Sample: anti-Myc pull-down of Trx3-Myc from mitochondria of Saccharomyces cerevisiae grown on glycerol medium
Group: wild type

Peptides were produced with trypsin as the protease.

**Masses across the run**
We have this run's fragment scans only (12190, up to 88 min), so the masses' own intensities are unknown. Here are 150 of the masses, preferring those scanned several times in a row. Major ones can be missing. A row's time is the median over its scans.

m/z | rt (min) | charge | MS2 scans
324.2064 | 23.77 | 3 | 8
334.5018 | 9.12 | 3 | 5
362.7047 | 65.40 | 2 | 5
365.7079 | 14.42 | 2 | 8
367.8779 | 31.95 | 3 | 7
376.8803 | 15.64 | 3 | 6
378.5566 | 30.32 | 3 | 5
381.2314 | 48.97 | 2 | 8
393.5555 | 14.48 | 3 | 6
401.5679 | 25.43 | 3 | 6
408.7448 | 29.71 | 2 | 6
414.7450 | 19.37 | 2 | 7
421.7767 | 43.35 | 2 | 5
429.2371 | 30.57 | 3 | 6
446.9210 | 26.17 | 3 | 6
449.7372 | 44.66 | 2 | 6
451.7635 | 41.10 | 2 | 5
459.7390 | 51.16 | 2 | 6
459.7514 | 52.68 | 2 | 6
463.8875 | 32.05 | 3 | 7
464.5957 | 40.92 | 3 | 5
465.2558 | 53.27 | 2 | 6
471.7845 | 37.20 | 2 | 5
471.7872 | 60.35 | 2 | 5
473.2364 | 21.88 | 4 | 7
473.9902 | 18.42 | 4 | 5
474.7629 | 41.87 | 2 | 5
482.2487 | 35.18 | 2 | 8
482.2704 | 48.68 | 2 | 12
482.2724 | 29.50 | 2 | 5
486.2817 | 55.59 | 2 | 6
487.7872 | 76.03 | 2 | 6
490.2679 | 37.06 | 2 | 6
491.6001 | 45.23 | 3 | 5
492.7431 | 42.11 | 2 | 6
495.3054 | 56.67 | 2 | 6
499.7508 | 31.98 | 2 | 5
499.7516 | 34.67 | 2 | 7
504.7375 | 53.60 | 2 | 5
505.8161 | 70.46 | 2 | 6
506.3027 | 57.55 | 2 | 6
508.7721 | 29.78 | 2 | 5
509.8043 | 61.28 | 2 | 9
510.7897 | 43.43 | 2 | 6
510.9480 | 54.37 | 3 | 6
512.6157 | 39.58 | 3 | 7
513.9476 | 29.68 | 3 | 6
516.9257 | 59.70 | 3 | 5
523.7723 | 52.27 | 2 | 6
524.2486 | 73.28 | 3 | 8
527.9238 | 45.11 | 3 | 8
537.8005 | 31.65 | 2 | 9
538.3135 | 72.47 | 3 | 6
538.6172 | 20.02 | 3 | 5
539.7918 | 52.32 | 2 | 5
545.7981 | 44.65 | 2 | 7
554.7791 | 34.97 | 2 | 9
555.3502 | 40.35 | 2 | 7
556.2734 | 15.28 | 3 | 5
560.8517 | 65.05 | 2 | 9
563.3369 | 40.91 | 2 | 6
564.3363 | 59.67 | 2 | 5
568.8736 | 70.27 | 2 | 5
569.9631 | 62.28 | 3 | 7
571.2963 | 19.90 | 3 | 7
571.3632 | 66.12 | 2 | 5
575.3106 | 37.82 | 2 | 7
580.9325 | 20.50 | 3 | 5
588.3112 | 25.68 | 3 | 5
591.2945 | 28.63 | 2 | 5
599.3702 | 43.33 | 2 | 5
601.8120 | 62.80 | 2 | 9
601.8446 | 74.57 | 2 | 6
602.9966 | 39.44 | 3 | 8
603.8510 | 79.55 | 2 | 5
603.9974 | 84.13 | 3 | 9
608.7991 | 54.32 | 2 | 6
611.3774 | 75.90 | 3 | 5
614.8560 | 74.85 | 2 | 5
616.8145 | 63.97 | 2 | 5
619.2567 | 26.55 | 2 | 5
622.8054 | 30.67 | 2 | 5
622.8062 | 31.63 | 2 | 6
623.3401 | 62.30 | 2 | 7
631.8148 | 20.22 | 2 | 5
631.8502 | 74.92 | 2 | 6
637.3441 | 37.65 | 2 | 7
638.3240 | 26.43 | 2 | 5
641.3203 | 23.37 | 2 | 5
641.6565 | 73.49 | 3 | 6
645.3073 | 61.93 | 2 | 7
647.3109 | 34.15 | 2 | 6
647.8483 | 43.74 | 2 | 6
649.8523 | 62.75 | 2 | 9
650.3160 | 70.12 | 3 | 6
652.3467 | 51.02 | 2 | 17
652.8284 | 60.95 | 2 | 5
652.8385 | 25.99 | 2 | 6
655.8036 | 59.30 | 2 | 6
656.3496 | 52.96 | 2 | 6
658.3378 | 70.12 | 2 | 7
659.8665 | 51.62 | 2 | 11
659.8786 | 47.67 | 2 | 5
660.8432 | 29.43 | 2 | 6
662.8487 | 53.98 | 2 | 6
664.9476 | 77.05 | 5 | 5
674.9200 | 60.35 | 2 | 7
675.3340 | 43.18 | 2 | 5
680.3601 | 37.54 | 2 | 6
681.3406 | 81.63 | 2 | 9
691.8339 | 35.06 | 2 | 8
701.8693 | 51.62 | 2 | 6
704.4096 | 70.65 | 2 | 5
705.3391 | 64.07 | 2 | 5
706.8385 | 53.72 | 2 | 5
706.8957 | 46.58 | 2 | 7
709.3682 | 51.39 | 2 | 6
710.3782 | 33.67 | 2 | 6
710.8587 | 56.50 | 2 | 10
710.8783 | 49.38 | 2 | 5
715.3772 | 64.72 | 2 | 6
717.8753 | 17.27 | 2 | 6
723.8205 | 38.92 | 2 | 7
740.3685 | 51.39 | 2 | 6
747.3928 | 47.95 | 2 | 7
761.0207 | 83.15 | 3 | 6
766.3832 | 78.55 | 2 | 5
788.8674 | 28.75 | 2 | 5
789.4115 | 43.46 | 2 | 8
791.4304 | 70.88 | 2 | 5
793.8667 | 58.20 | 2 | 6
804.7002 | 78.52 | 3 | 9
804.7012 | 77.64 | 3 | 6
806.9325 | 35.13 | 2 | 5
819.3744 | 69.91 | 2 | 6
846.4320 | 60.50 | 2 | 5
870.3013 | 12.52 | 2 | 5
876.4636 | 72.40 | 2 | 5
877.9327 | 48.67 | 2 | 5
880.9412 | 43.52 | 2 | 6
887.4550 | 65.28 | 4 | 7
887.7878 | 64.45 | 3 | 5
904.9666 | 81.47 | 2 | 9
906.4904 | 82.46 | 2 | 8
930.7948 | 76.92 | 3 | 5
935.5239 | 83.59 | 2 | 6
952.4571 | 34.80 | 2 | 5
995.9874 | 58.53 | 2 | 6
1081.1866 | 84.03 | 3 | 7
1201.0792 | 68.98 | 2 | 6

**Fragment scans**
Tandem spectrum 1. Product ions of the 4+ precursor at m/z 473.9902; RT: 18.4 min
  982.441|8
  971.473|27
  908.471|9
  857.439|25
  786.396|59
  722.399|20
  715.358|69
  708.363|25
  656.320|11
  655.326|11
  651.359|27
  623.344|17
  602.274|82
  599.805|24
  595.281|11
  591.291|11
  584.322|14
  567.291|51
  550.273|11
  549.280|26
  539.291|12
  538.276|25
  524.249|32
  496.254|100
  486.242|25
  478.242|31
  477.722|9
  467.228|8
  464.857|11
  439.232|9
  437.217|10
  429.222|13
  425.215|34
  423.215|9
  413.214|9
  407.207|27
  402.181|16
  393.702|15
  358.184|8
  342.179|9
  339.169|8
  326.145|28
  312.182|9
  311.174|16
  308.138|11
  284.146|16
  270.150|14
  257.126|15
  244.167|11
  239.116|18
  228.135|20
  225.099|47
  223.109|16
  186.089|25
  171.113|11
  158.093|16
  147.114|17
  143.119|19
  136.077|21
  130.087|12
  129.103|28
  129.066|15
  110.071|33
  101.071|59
Potential peptides: {"SHTVAAQGGINAALGNM[Oxidation]HK": "99%"}
Source protein: Succinate dehydrogenase [ubiquinone] flavoprotein subunit, mitochondrial (SDH1, Q00711)
Assigned peaks: 101.07 = imm Q, 110.07 = imm H, 129.10 = y(1)-H2O, 130.09 = y(1)-NH3, 143.12 = int. VA-CO, 147.11 = y(1), 158.09 = int. QG-CO, 171.11 = int. VA, 186.09 = int. QG, 225.10 = b(2), 228.14 = int. IN, 239.12 = int. HT, 257.13 = int. AQG, 284.15 = b(6)^2+, 308.14 = b(3)-H2O, 326.15 = b(3), 339.17 = b(7)-H2O^2+, 342.18 = int. GGIN, 358.18 = y(6)^2+, 393.70 = y(7)^2+, 407.21 = b(4)-H2O, 425.22 = b(4), 429.22 = y(8)^2+, 478.24 = b(5)-H2O, 486.24 = y(9)^2+, 496.25 = b(5), 538.28 = y(5)-CH4SO, 549.28 = b(6)-H2O, 567.29 = b(6), 591.29 = y(12)-NH3^2+, 599.81 = y(12)^2+, 602.27 = y(5), 651.36 = y(6)-CH4SO, 655.33 = y(13)-NH3^2+, 715.36 = y(6), 722.40 = y(7)-CH4SO, 786.40 = y(7), 857.44 = y(8), 971.47 = y(9)

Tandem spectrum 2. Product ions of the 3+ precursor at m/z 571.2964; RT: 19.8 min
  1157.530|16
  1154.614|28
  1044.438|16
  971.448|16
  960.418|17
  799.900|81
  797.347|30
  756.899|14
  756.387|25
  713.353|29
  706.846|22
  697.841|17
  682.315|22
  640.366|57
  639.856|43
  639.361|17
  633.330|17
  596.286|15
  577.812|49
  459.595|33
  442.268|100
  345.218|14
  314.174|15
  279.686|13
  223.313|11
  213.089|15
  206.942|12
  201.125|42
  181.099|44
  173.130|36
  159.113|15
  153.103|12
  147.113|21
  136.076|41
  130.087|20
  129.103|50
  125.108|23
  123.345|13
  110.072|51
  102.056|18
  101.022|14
Potential peptides: {"ISVEEPSKEDGVPPTK": "90%"}
Source protein: rRNA 2'-O-methyltransferase fibrillarin (NOP1, P15646)
Assigned peaks: 102.06 = imm E, 129.10 = y(1)-H2O, 130.09 = y(1)-NH3, 147.11 = y(1), 173.13 = a(2), 201.13 = b(2), 345.22 = y(3), 442.27 = y(4), 577.81 = y(11)^2+, 633.33 = y(12)-H2O^2+, 697.84 = y(13)-H2O^2+, 706.85 = y(13)^2+, 756.39 = y(14)^2+, 799.90 = y(15)^2+, 1154.61 = y(11)

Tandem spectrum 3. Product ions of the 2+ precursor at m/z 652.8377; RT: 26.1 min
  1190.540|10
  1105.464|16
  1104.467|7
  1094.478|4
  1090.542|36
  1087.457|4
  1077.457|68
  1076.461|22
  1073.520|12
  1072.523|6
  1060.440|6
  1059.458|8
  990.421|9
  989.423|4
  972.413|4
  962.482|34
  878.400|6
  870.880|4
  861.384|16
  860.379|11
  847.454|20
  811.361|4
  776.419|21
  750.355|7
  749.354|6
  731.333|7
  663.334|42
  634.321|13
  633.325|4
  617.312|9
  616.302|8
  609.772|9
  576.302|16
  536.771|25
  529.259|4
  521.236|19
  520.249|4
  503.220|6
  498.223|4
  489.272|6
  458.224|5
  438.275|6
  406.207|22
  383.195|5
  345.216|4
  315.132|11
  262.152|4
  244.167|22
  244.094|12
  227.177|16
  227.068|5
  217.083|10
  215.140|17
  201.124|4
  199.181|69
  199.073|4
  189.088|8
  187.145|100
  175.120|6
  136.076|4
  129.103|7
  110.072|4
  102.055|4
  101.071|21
Potential peptides: {"TIQDALSSGSTPK": "99%"}
Source protein: Small ribosomal subunit protein uS17m (MRPS17, Q03246)
Assigned peaks: 101.07 = imm Q, 129.10 = y(1)-H2O, 187.15 = a(2), 189.09 = int. ST, 201.12 = int. LS, 215.14 = b(2), 244.09 = int. QD, 244.17 = y(2), 315.13 = int. QDA, 345.22 = y(3), 458.22 = b(4), 489.27 = y(5), 529.26 = b(5), 536.77 = y(11)-H2O^2+, 576.30 = y(6), 663.33 = y(7), 776.42 = y(8), 847.45 = y(9), 962.48 = y(10), 1072.52 = y(11)-H2O, 1073.52 = y(11)-NH3, 1090.54 = y(11)

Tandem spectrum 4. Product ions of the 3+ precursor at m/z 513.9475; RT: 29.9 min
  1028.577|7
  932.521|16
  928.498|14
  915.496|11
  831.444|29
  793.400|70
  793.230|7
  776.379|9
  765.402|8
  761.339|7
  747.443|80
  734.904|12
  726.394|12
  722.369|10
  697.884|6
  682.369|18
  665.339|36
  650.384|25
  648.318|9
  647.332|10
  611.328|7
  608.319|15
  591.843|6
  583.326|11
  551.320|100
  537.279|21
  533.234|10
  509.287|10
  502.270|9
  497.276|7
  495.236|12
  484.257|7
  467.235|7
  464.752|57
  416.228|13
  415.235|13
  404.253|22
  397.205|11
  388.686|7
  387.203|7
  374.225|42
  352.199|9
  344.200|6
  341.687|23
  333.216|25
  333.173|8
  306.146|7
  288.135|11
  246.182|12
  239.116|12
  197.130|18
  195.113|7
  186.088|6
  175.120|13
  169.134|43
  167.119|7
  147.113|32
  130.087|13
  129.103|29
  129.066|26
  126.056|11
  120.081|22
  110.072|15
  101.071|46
Potential peptides: {"AGQTHLGQPVFASVK": "99%"}
Source protein: Succinate--CoA ligase [ADP-forming] subunit alpha, mitochondrial (LSC1, P53598)
Assigned peaks: 101.07 = a(2), 110.07 = imm H, 120.08 = imm F, 129.07 = b(2), 129.10 = y(1)-H2O, 130.09 = y(1)-NH3, 147.11 = y(1), 169.13 = int. PV-CO, 186.09 = int. GQ, 197.13 = int. PV, 239.12 = b(3)-H2O, 246.18 = y(2), 288.14 = int. FAS-H2O, 306.15 = int. FAS, 333.17 = b(7)^2+, 333.22 = y(3), 344.20 = int. PVF, 352.20 = int. THL, 374.23 = y(7)^2+, 388.69 = b(8)-NH3^2+, 397.21 = b(8)^2+, 404.25 = y(4), 415.24 = int. PVFA, 467.24 = a(5), 495.24 = b(5), 502.27 = int. PVFAS, 551.32 = y(5), 583.33 = y(11)-NH3^2+, 591.84 = y(11)^2+, 608.32 = b(6), 647.33 = b(7)-H2O, 648.32 = b(7)-NH3, 650.38 = y(6), 665.34 = b(7), 697.88 = y(13)-NH3^2+, 726.39 = y(14)-NH3^2+, 734.90 = y(14)^2+, 747.44 = y(7), 765.40 = a(8), 776.38 = b(8)-NH3, 793.40 = b(8), 915.50 = y(9)-NH3, 932.52 = y(9), 1028.58 = y(10)-NH3

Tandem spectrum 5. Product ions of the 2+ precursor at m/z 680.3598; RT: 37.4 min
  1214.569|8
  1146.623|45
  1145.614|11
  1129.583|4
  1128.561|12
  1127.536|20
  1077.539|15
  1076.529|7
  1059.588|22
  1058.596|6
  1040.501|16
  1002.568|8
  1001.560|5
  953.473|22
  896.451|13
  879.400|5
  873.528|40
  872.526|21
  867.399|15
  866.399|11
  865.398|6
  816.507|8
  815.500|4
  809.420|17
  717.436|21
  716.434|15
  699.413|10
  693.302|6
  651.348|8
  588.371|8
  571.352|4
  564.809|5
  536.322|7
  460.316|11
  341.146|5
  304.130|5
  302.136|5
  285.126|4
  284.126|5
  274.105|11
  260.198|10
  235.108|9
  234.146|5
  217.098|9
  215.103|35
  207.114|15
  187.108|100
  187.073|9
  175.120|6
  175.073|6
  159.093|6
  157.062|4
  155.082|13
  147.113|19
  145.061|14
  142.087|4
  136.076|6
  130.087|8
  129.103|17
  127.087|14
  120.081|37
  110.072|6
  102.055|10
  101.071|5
Potential peptides: {"DVSGEGVQQSLLK": "99%"}
Source protein: ATP-dependent clpX-like chaperone, mitochondrial (MCX1, P38323)
Assigned peaks: 101.07 = imm Q, 102.06 = imm E, 129.10 = y(1)-H2O, 130.09 = y(1)-NH3, 147.11 = y(1), 187.11 = a(2), 215.10 = b(2), 260.20 = y(2), 274.11 = int. SGE, 284.13 = b(3)-H2O, 302.14 = b(3), 341.15 = b(4)-H2O, 460.32 = y(4), 564.81 = y(11)-NH3^2+, 571.35 = y(5)-NH3, 588.37 = y(5), 699.41 = y(6)-NH3, 716.43 = y(6), 815.50 = y(7), 872.53 = y(8), 1001.56 = y(9), 1058.60 = y(10), 1145.61 = y(11)

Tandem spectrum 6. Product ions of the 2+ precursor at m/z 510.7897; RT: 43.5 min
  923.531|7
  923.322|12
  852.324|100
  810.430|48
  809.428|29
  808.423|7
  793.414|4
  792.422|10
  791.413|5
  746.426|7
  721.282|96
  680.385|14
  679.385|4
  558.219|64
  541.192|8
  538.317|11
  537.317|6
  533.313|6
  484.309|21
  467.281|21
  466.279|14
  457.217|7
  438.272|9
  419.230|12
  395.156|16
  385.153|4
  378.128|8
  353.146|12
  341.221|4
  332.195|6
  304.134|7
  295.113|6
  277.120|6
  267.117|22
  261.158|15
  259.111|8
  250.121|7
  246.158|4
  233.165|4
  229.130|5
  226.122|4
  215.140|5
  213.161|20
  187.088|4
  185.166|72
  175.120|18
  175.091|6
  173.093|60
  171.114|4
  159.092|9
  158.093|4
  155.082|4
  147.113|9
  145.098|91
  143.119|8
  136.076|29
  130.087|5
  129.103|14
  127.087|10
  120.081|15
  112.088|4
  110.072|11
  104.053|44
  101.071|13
Potential peptides: {"VIEFLSANK": "90%"}
Source protein: Heat shock protein 60, mitochondrial (HSP60, P19882)
Assigned peaks: 120.08 = imm F, 129.10 = y(1)-H2O, 130.09 = y(1)-NH3, 147.11 = y(1), 185.17 = a(2), 213.16 = b(2), 261.16 = y(2), 332.20 = y(3), 419.23 = y(4), 679.39 = y(6), 808.42 = y(7)

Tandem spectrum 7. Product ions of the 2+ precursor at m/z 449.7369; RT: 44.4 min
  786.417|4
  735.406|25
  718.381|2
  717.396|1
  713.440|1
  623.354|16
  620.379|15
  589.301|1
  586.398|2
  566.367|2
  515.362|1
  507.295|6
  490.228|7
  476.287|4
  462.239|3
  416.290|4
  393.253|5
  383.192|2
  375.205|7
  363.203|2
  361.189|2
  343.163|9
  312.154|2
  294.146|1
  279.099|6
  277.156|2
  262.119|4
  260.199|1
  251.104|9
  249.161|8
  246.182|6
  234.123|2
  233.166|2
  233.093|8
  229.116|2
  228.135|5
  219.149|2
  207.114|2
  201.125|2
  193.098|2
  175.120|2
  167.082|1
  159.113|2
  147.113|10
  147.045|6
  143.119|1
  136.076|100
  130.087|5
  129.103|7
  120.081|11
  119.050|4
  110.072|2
Potential peptides: {"YDLNFVK": "99%"}
Source protein: Succinate--CoA ligase [ADP-forming] subunit beta, mitochondrial (LSC2, P53312)
Assigned peaks: 120.08 = imm F, 129.10 = y(1)-H2O, 130.09 = y(1)-NH3, 136.08 = imm Y, 147.11 = y(1), 228.14 = int. LN, 234.12 = int. NF-CO, 246.18 = y(2), 251.10 = a(2), 262.12 = int. NF, 279.10 = b(2), 343.16 = int. DLN, 361.19 = int. NFV, 375.21 = int. LNF, 393.25 = y(3), 507.30 = y(4), 620.38 = y(5), 717.40 = y(6)-H2O, 718.38 = y(6)-NH3, 735.41 = y(6)

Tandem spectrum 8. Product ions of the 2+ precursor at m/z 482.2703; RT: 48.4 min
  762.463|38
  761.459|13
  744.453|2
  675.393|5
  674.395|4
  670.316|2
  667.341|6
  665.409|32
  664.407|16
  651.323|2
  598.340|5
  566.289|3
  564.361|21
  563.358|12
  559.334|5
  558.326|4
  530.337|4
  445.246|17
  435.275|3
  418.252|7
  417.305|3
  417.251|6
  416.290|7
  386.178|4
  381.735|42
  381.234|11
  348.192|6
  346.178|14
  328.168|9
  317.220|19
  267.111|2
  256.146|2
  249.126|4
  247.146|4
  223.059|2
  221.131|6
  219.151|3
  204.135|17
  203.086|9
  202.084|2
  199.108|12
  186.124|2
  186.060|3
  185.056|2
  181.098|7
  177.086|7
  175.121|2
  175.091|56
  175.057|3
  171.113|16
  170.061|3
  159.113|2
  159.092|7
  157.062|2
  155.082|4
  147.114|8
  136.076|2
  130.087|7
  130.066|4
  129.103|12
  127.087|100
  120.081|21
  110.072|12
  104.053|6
Potential peptides: {"AMPTFVLGK": "99%"}
Source protein: Thioredoxin-3, mitochondrial (TRX3, P25372)
Assigned peaks: 104.05 = imm M, 120.08 = imm F, 129.10 = y(1)-H2O, 130.09 = y(1)-NH3, 147.11 = y(1), 175.09 = a(2), 186.12 = y(2)-H2O, 203.09 = b(2), 204.14 = y(2), 317.22 = y(3), 328.17 = int. PTF-H2O, 346.18 = int. PTF, 348.19 = int. TFV, 381.23 = y(7)^2+, 416.29 = y(4), 417.25 = int. FVLG, 445.25 = int. PTFV, 563.36 = y(5), 664.41 = y(6), 761.46 = y(7)

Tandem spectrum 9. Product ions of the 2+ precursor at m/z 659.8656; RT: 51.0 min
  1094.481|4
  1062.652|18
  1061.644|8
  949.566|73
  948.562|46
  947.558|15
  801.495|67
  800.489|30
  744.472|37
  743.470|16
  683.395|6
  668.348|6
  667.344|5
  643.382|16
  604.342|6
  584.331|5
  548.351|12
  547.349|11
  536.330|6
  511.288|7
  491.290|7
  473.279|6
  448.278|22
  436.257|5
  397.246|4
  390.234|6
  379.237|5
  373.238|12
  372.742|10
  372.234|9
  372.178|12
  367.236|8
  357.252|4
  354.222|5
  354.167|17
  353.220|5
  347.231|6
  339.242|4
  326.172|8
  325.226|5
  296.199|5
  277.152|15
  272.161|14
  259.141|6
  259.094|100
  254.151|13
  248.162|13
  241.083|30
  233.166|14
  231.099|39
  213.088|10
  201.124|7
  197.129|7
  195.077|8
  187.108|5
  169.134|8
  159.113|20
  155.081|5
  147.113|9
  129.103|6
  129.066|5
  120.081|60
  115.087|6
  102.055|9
Potential peptides: {"EEIFGPVVTVTK": "99%"}
Source protein: Potassium-activated aldehyde dehydrogenase, mitochondrial (ALD4, P46367)
Assigned peaks: 102.06 = a(1), 120.08 = imm F, 129.10 = y(1)-H2O, 147.11 = y(1), 155.08 = int. GP, 169.13 = int. PV-CO, 197.13 = int. PV, 201.12 = int. VT, 231.10 = a(2), 241.08 = b(2)-H2O, 248.16 = y(2), 254.15 = int. GPV, 259.09 = b(2), 296.20 = int. PVV, 347.23 = y(3), 353.22 = int. GPVV, 354.17 = b(3)-H2O, 372.18 = b(3), 372.23 = y(7)^2+, 397.25 = int. PVVT, 448.28 = y(4), 547.35 = y(5), 743.47 = y(7), 800.49 = y(8), 947.56 = y(9)

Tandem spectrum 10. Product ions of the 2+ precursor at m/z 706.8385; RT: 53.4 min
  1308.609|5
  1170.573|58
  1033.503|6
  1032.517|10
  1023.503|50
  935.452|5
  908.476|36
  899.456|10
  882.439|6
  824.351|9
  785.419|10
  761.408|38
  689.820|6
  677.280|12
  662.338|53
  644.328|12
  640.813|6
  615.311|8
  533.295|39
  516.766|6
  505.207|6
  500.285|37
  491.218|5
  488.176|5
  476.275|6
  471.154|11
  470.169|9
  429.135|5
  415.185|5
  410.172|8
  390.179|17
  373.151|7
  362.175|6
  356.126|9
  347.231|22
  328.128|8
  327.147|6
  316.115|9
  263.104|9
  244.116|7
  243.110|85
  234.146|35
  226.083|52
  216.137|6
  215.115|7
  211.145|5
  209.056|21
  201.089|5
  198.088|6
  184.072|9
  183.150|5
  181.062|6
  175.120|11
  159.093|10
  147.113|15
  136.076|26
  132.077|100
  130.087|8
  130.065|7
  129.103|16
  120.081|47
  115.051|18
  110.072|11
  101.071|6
Potential peptides: {"NQFDFVEGEISK": "99%"}
Source protein: Glutathione S-transferase 1 (GTT1, P40582)
Assigned peaks: 101.07 = imm Q, 120.08 = imm F, 129.10 = y(1)-H2O, 130.09 = y(1)-NH3, 147.11 = y(1), 215.12 = a(2), 216.14 = y(2)-H2O, 226.08 = b(2)-NH3, 234.15 = y(2), 243.11 = b(2), 263.10 = int. FD, 316.12 = int. EGE, 347.23 = y(3), 362.18 = int. DFV, 373.15 = b(3)-NH3, 390.18 = b(3), 410.17 = int. FDF, 415.19 = int. VEGE, 476.28 = y(4), 488.18 = b(4)-NH3, 491.22 = int. DFVE, 505.21 = b(4), 533.30 = y(5), 640.81 = y(11)-H2O^2+, 644.33 = y(6)-H2O, 662.34 = y(6), 761.41 = y(7), 908.48 = y(8), 1023.50 = y(9), 1170.57 = y(10)

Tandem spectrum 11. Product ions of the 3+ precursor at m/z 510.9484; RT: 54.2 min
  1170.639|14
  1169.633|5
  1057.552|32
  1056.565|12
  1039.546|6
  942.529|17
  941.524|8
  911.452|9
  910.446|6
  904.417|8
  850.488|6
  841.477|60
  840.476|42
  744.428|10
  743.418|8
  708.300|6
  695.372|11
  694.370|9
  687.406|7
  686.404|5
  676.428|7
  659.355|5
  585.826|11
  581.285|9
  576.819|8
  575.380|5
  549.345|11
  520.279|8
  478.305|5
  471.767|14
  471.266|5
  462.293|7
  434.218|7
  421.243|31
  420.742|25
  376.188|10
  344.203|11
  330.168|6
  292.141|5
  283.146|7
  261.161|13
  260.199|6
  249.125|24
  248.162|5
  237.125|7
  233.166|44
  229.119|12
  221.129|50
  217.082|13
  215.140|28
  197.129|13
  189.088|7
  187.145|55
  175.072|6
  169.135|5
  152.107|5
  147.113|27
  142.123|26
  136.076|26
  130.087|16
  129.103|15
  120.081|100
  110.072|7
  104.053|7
Potential peptides: {"ITFLDTPGHAAFLK": "99%"}
Source protein: Translation initiation factor IF-2, mitochondrial (IFM1, P25038)
Assigned peaks: 110.07 = imm H, 120.08 = imm F, 129.10 = y(1)-H2O, 130.09 = y(1)-NH3, 147.11 = y(1), 187.15 = a(2), 197.13 = b(2)-H2O, 215.14 = b(2), 260.20 = y(2), 292.14 = int. PGH, 330.17 = int. LDT, 344.20 = b(3)-H2O, 376.19 = int. FLD, 420.74 = y(8)^2+, 434.22 = int. PGHAA, 471.27 = y(9)^2+, 478.31 = y(4), 549.35 = y(5), 581.29 = int. PGHAAF, 686.40 = y(6), 743.42 = y(7), 840.48 = y(8), 941.52 = y(9), 1169.63 = y(11)

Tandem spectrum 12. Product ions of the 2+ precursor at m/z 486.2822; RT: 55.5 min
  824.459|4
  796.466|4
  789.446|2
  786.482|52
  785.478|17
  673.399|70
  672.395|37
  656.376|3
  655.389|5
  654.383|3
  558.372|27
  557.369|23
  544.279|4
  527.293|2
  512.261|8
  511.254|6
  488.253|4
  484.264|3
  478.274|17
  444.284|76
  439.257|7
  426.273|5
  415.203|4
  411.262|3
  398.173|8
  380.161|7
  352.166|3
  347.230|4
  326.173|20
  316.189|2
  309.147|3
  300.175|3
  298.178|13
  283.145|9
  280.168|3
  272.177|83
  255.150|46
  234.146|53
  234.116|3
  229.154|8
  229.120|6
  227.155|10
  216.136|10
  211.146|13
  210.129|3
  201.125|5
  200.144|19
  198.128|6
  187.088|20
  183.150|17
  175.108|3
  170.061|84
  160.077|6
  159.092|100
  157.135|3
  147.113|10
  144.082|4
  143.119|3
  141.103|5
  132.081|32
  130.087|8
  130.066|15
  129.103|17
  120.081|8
Potential peptides: {"WIDLPISK": "99%"}
Source protein: NADH-cytochrome b5 reductase 2 (MCR1, P36060)
Assigned peaks: 129.10 = y(1)-H2O, 130.09 = y(1)-NH3, 147.11 = y(1), 159.09 = imm W, 183.15 = int. LP-CO, 201.13 = int. IS, 211.15 = int. LP, 216.14 = y(2)-H2O, 229.12 = int. ID, 234.15 = y(2), 272.18 = a(2), 280.17 = int. PIS-H2O, 298.18 = int. PIS, 300.18 = b(2), 326.17 = int. DLP, 347.23 = y(3), 411.26 = int. LPIS, 415.20 = b(3), 426.27 = y(4)-H2O, 439.26 = int. IDLP, 444.28 = y(4), 557.37 = y(5), 654.38 = y(6)-H2O, 672.40 = y(6), 785.48 = y(7)

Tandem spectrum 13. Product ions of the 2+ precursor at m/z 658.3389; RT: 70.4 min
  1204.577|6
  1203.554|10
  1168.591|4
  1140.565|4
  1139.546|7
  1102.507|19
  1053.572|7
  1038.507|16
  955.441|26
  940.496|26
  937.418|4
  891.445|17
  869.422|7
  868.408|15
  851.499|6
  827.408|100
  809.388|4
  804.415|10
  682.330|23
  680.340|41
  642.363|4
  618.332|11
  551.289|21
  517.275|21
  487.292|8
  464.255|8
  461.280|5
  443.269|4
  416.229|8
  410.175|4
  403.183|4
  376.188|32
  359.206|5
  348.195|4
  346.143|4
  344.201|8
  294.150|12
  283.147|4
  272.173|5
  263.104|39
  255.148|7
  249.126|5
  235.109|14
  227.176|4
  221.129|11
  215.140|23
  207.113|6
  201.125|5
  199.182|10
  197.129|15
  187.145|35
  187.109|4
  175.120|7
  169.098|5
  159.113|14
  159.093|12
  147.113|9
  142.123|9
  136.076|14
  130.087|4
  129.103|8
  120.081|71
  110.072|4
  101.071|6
Potential peptides: {"FDLIFYTGSPR": "99%"}
Source protein: Fatty aldehyde dehydrogenase HFD1 (HFD1, Q04458)
Assigned peaks: 120.08 = imm F, 136.08 = imm Y, 175.12 = y(1), 199.18 = int. LI-CO, 227.18 = int. LI, 235.11 = a(2), 255.15 = y(2)-NH3, 263.10 = b(2), 272.17 = y(2), 348.20 = a(3), 359.21 = y(3), 376.19 = b(3), 416.23 = y(4), 517.28 = y(5), 618.33 = b(5)-H2O, 680.34 = y(6), 827.41 = y(7), 940.50 = y(8), 1053.57 = y(9)

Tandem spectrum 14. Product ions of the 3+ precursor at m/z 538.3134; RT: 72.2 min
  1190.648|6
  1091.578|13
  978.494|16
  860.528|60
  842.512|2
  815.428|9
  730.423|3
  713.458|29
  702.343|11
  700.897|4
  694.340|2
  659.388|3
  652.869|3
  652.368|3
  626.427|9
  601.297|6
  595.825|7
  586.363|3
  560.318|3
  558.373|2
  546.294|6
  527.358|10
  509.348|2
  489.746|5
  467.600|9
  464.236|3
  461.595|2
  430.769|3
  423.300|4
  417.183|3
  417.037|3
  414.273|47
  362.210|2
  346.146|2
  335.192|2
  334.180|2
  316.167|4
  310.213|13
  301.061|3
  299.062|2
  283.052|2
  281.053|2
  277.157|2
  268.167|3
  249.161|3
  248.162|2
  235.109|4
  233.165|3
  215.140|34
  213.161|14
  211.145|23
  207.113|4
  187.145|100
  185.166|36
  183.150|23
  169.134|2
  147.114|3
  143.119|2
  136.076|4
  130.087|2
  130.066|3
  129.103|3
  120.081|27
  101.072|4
Potential peptides: {"IVPLVLYLTHESTK": "99%"}
Source protein: Peroxisomal hydratase-dehydrogenase-epimerase (FOX2, Q02207)
Assigned peaks: 129.10 = y(1)-H2O, 130.09 = y(1)-NH3, 136.08 = imm Y, 147.11 = y(1), 185.17 = a(2), 213.16 = b(2), 248.16 = y(2), 310.21 = b(3), 335.19 = y(3), 423.30 = b(4), 464.24 = y(4), 467.60 = y(12)^3+, 489.75 = y(8)^2+, 546.29 = y(9)^2+, 586.36 = int. PLVLY, 595.83 = y(10)^2+, 601.30 = y(5), 652.37 = y(11)^2+, 652.87 = y(11)^2+ 13C, 700.90 = y(12)^2+, 702.34 = y(6), 815.43 = y(7), 978.49 = y(8), 1091.58 = y(9), 1190.65 = y(10)

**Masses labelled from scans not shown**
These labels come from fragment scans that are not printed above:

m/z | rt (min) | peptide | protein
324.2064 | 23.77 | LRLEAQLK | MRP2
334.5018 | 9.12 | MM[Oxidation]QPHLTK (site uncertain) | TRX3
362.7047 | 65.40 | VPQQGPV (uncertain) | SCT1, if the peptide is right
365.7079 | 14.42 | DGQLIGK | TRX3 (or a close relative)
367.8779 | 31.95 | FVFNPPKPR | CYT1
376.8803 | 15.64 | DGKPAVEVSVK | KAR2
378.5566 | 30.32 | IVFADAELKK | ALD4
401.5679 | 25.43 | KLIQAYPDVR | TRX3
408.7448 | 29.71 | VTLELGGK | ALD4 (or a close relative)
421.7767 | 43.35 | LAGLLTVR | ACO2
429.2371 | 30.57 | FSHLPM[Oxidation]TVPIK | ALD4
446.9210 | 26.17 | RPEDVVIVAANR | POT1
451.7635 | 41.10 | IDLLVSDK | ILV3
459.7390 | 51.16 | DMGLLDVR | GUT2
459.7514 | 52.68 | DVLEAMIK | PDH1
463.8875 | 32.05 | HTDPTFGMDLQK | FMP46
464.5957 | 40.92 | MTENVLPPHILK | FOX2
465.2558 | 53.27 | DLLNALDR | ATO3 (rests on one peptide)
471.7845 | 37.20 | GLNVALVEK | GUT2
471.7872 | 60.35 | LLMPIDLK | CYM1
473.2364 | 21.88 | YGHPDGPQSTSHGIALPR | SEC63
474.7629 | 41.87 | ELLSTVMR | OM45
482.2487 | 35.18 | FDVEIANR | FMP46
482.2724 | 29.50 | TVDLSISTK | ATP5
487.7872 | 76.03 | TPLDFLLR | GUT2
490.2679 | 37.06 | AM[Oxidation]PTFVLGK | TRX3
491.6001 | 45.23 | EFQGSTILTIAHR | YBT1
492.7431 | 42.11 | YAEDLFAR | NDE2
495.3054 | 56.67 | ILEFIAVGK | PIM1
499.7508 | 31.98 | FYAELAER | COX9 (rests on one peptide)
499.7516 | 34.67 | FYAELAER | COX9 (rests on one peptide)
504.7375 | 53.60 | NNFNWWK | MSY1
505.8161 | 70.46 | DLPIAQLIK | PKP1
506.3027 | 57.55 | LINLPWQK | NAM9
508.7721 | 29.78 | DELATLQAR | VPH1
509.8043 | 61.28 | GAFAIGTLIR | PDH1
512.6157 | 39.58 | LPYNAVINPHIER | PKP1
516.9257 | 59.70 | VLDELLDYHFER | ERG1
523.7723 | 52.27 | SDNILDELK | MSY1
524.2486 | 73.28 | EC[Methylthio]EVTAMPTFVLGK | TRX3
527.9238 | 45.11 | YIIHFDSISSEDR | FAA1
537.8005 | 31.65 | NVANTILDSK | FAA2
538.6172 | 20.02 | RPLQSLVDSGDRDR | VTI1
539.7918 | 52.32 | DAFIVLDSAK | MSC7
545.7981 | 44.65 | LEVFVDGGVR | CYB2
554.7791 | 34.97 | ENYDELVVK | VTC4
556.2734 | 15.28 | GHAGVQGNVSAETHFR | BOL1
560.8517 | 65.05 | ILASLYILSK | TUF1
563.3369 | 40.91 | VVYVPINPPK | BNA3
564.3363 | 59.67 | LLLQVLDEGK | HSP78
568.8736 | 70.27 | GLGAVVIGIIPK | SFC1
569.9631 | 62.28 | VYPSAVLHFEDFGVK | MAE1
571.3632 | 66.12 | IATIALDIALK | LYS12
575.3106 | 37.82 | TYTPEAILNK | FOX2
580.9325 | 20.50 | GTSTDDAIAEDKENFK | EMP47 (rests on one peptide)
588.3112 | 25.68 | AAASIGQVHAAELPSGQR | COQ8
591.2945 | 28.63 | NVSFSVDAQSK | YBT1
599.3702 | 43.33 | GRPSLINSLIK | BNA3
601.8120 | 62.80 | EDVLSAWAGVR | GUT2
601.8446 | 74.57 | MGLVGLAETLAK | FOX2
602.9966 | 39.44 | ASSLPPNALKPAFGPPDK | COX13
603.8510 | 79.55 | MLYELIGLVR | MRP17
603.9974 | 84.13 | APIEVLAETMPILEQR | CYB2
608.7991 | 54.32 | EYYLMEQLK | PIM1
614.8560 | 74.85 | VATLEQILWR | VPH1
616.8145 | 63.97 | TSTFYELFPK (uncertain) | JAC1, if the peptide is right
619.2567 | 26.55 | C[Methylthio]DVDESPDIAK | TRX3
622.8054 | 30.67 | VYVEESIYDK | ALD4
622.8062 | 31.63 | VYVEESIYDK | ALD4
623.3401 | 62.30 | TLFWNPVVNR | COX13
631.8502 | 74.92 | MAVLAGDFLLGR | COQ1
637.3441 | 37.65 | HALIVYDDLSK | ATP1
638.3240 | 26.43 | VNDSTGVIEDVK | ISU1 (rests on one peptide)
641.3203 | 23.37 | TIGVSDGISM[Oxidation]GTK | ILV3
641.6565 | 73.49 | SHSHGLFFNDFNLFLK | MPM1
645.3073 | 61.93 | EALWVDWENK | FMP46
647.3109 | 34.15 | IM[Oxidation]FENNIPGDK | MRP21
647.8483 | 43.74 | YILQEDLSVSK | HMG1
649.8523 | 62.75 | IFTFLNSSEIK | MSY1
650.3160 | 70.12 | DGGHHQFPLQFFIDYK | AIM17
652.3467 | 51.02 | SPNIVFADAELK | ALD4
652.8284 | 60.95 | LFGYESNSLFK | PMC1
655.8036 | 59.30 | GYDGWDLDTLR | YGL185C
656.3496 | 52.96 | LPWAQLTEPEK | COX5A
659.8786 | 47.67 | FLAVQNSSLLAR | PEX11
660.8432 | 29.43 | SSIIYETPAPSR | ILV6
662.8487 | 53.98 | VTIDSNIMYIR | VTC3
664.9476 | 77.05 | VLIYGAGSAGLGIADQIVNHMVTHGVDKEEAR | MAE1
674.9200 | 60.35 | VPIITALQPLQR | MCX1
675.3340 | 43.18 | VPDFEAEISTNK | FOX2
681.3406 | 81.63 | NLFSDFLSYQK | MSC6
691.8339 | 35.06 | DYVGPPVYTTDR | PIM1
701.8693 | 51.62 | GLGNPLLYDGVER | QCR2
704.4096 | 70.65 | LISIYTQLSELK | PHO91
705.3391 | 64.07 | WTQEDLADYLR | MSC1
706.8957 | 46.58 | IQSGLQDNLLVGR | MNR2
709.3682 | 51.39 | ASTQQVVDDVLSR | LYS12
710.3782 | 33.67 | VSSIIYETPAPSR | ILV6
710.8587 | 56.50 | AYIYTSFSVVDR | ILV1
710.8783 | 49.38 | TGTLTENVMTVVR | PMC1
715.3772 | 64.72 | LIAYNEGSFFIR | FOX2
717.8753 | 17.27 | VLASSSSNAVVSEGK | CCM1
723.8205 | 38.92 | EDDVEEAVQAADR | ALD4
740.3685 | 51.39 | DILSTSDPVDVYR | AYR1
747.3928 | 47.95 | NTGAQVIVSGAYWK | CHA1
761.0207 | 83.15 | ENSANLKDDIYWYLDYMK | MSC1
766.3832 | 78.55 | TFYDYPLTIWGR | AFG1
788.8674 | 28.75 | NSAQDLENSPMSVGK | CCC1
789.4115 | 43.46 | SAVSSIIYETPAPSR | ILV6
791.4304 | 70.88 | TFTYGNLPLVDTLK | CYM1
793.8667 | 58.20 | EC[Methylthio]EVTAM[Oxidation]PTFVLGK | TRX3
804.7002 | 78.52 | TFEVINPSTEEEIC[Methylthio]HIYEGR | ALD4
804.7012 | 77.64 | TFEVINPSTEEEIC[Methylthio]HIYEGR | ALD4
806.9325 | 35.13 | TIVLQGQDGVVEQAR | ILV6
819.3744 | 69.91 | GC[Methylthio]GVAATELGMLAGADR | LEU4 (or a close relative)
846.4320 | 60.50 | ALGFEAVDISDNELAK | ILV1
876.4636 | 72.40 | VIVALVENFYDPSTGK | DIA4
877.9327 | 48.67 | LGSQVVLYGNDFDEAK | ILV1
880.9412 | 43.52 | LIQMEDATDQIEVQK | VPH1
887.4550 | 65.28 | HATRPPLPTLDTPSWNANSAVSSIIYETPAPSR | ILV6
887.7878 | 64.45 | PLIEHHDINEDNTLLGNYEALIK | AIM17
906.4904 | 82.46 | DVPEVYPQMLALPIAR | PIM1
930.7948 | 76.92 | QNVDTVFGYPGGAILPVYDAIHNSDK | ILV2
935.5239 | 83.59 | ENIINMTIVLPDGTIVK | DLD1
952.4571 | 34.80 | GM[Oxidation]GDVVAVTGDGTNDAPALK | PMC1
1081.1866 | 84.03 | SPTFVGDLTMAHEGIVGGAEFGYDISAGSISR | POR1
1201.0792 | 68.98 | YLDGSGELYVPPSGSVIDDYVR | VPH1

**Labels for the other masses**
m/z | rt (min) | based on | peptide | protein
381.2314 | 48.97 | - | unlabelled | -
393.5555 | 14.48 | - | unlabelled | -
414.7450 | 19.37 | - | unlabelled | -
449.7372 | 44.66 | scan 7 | YDLNFVK | LSC2
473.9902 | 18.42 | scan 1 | SHTVAAQGGINAALGNM[Oxidation]HK | SDH1
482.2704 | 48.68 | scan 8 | AMPTFVLGK | TRX3
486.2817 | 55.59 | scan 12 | WIDLPISK | MCR1
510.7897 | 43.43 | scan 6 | VIEFLSANK | HSP60
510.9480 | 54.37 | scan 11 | ITFLDTPGHAAFLK | IFM1
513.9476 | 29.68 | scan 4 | AGQTHLGQPVFASVK | LSC1
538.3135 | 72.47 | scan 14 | IVPLVLYLTHESTK | FOX2
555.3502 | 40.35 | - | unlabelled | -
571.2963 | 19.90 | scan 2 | ISVEEPSKEDGVPPTK | NOP1
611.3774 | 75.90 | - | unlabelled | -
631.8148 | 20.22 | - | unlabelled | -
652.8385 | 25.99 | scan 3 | TIQDALSSGSTPK | MRPS17
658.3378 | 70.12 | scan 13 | FDLIFYTGSPR | HFD1
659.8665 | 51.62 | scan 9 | EEIFGPVVTVTK | ALD4
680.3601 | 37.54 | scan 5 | DVSGEGVQQSLLK | MCX1
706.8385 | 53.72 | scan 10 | NQFDFVEGEISK | GTT1
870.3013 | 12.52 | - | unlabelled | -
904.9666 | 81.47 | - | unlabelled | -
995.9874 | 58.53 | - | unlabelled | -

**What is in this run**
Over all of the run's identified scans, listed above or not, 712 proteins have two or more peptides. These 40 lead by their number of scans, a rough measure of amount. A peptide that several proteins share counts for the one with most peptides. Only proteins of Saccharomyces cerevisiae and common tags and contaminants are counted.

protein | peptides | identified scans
Potassium-activated aldehyde dehydrogenase, mitochondrial (ALD4, P46367) | 60 | 295
Acetolactate synthase small subunit, mitochondrial (ILV6, P25605) | 44 | 204
Dihydroxy-acid dehydratase, mitochondrial (ILV3, P39522) | 42 | 184
Threonine dehydratase, mitochondrial (ILV1, P00927) | 31 | 178
Thioredoxin-3, mitochondrial (TRX3, P25372) | 20 | 145
Acetolactate synthase catalytic subunit, mitochondrial (ILV2, P07342) | 37 | 125
Heat shock protein 60, mitochondrial (HSP60, P19882) | 24 | 124
ATP synthase subunit alpha, mitochondrial (ATP1, P07251) | 25 | 122
Glycerol-3-phosphate dehydrogenase, mitochondrial (GUT2, P32191) | 32 | 110
Lon protease homolog, mitochondrial (PIM1, P36775) | 37 | 109
2-isopropylmalate synthase (LEU4, P06208) | 25 | 109
NAD-dependent malic enzyme, mitochondrial (MAE1, P36013) | 32 | 103
Flavohemoprotein (YHB1, P39676) | 24 | 102
V-type proton ATPase subunit a, vacuolar isoform (VPH1, P32563) | 22 | 99
Import motor subunit, mitochondrial (SSC1, P0CS90) | 22 | 97
Peroxisomal hydratase-dehydrogenase-epimerase (FOX2, Q02207) | 32 | 96
Non-selective voltage-gated ion channel 1 (POR1, P04840) | 19 | 83
Heat shock protein 78, mitochondrial (HSP78, P33416) | 31 | 82
Elongation factor 1-alpha (TEF1, P02994) | 16 | 80
Aconitate hydratase, mitochondrial (ACO1, P19414) | 18 | 77
Long-chain-fatty-acid--CoA ligase 1 (FAA1, P30624) | 26 | 76
ATP-dependent bile acid permease (YBT1, P32386) | 26 | 76
ATP synthase subunit beta, mitochondrial (ATP2, P00830) | 21 | 75
Pyruvate kinase 1 (CDC19, P00549) | 20 | 75
Intermembrane lipid transfer protein VPS13 (VPS13, Q07878) | 43 | 73
Elongation factor Tu, mitochondrial (TUF1, P02992) | 21 | 73
Homoisocitrate dehydrogenase, mitochondrial (LYS12, P40495) | 17 | 73
Altered inheritance of mitochondria protein 9, mitochondrial (AIM9, P40053) | 25 | 71
Sterol 24-C-methyltransferase ERG6 (ERG6, P25087) | 21 | 70
Ketol-acid reductoisomerase, mitochondrial (ILV5, P06168) | 16 | 69
Alcohol dehydrogenase 3, mitochondrial (ADH3, P07246) | 13 | 68
Vacuolar transporter chaperone complex subunit 4 (VTC4, P47075) | 21 | 62
Vacuolar transporter chaperone 3 complex subunit 3 (VTC3, Q02725) | 23 | 61
Meiotic sister chromatid recombination protein 1 (MSC1, Q03104) | 17 | 60
Succinate--CoA ligase [ADP-forming] subunit beta, mitochondrial (LSC2, P53312) | 17 | 58
Elongation factor G, mitochondrial (MEF1, P25039) | 16 | 58
Ferrochelatase, mitochondrial (HEM15, P16622) | 21 | 55
Presequence protease, mitochondrial (CYM1, P32898) | 27 | 54
Probable 2-methylcitrate dehydratase (PDH1, Q12428) | 18 | 54
Large ribosomal subunit protein uL6m (MRPL6, P32904) | 9 | 53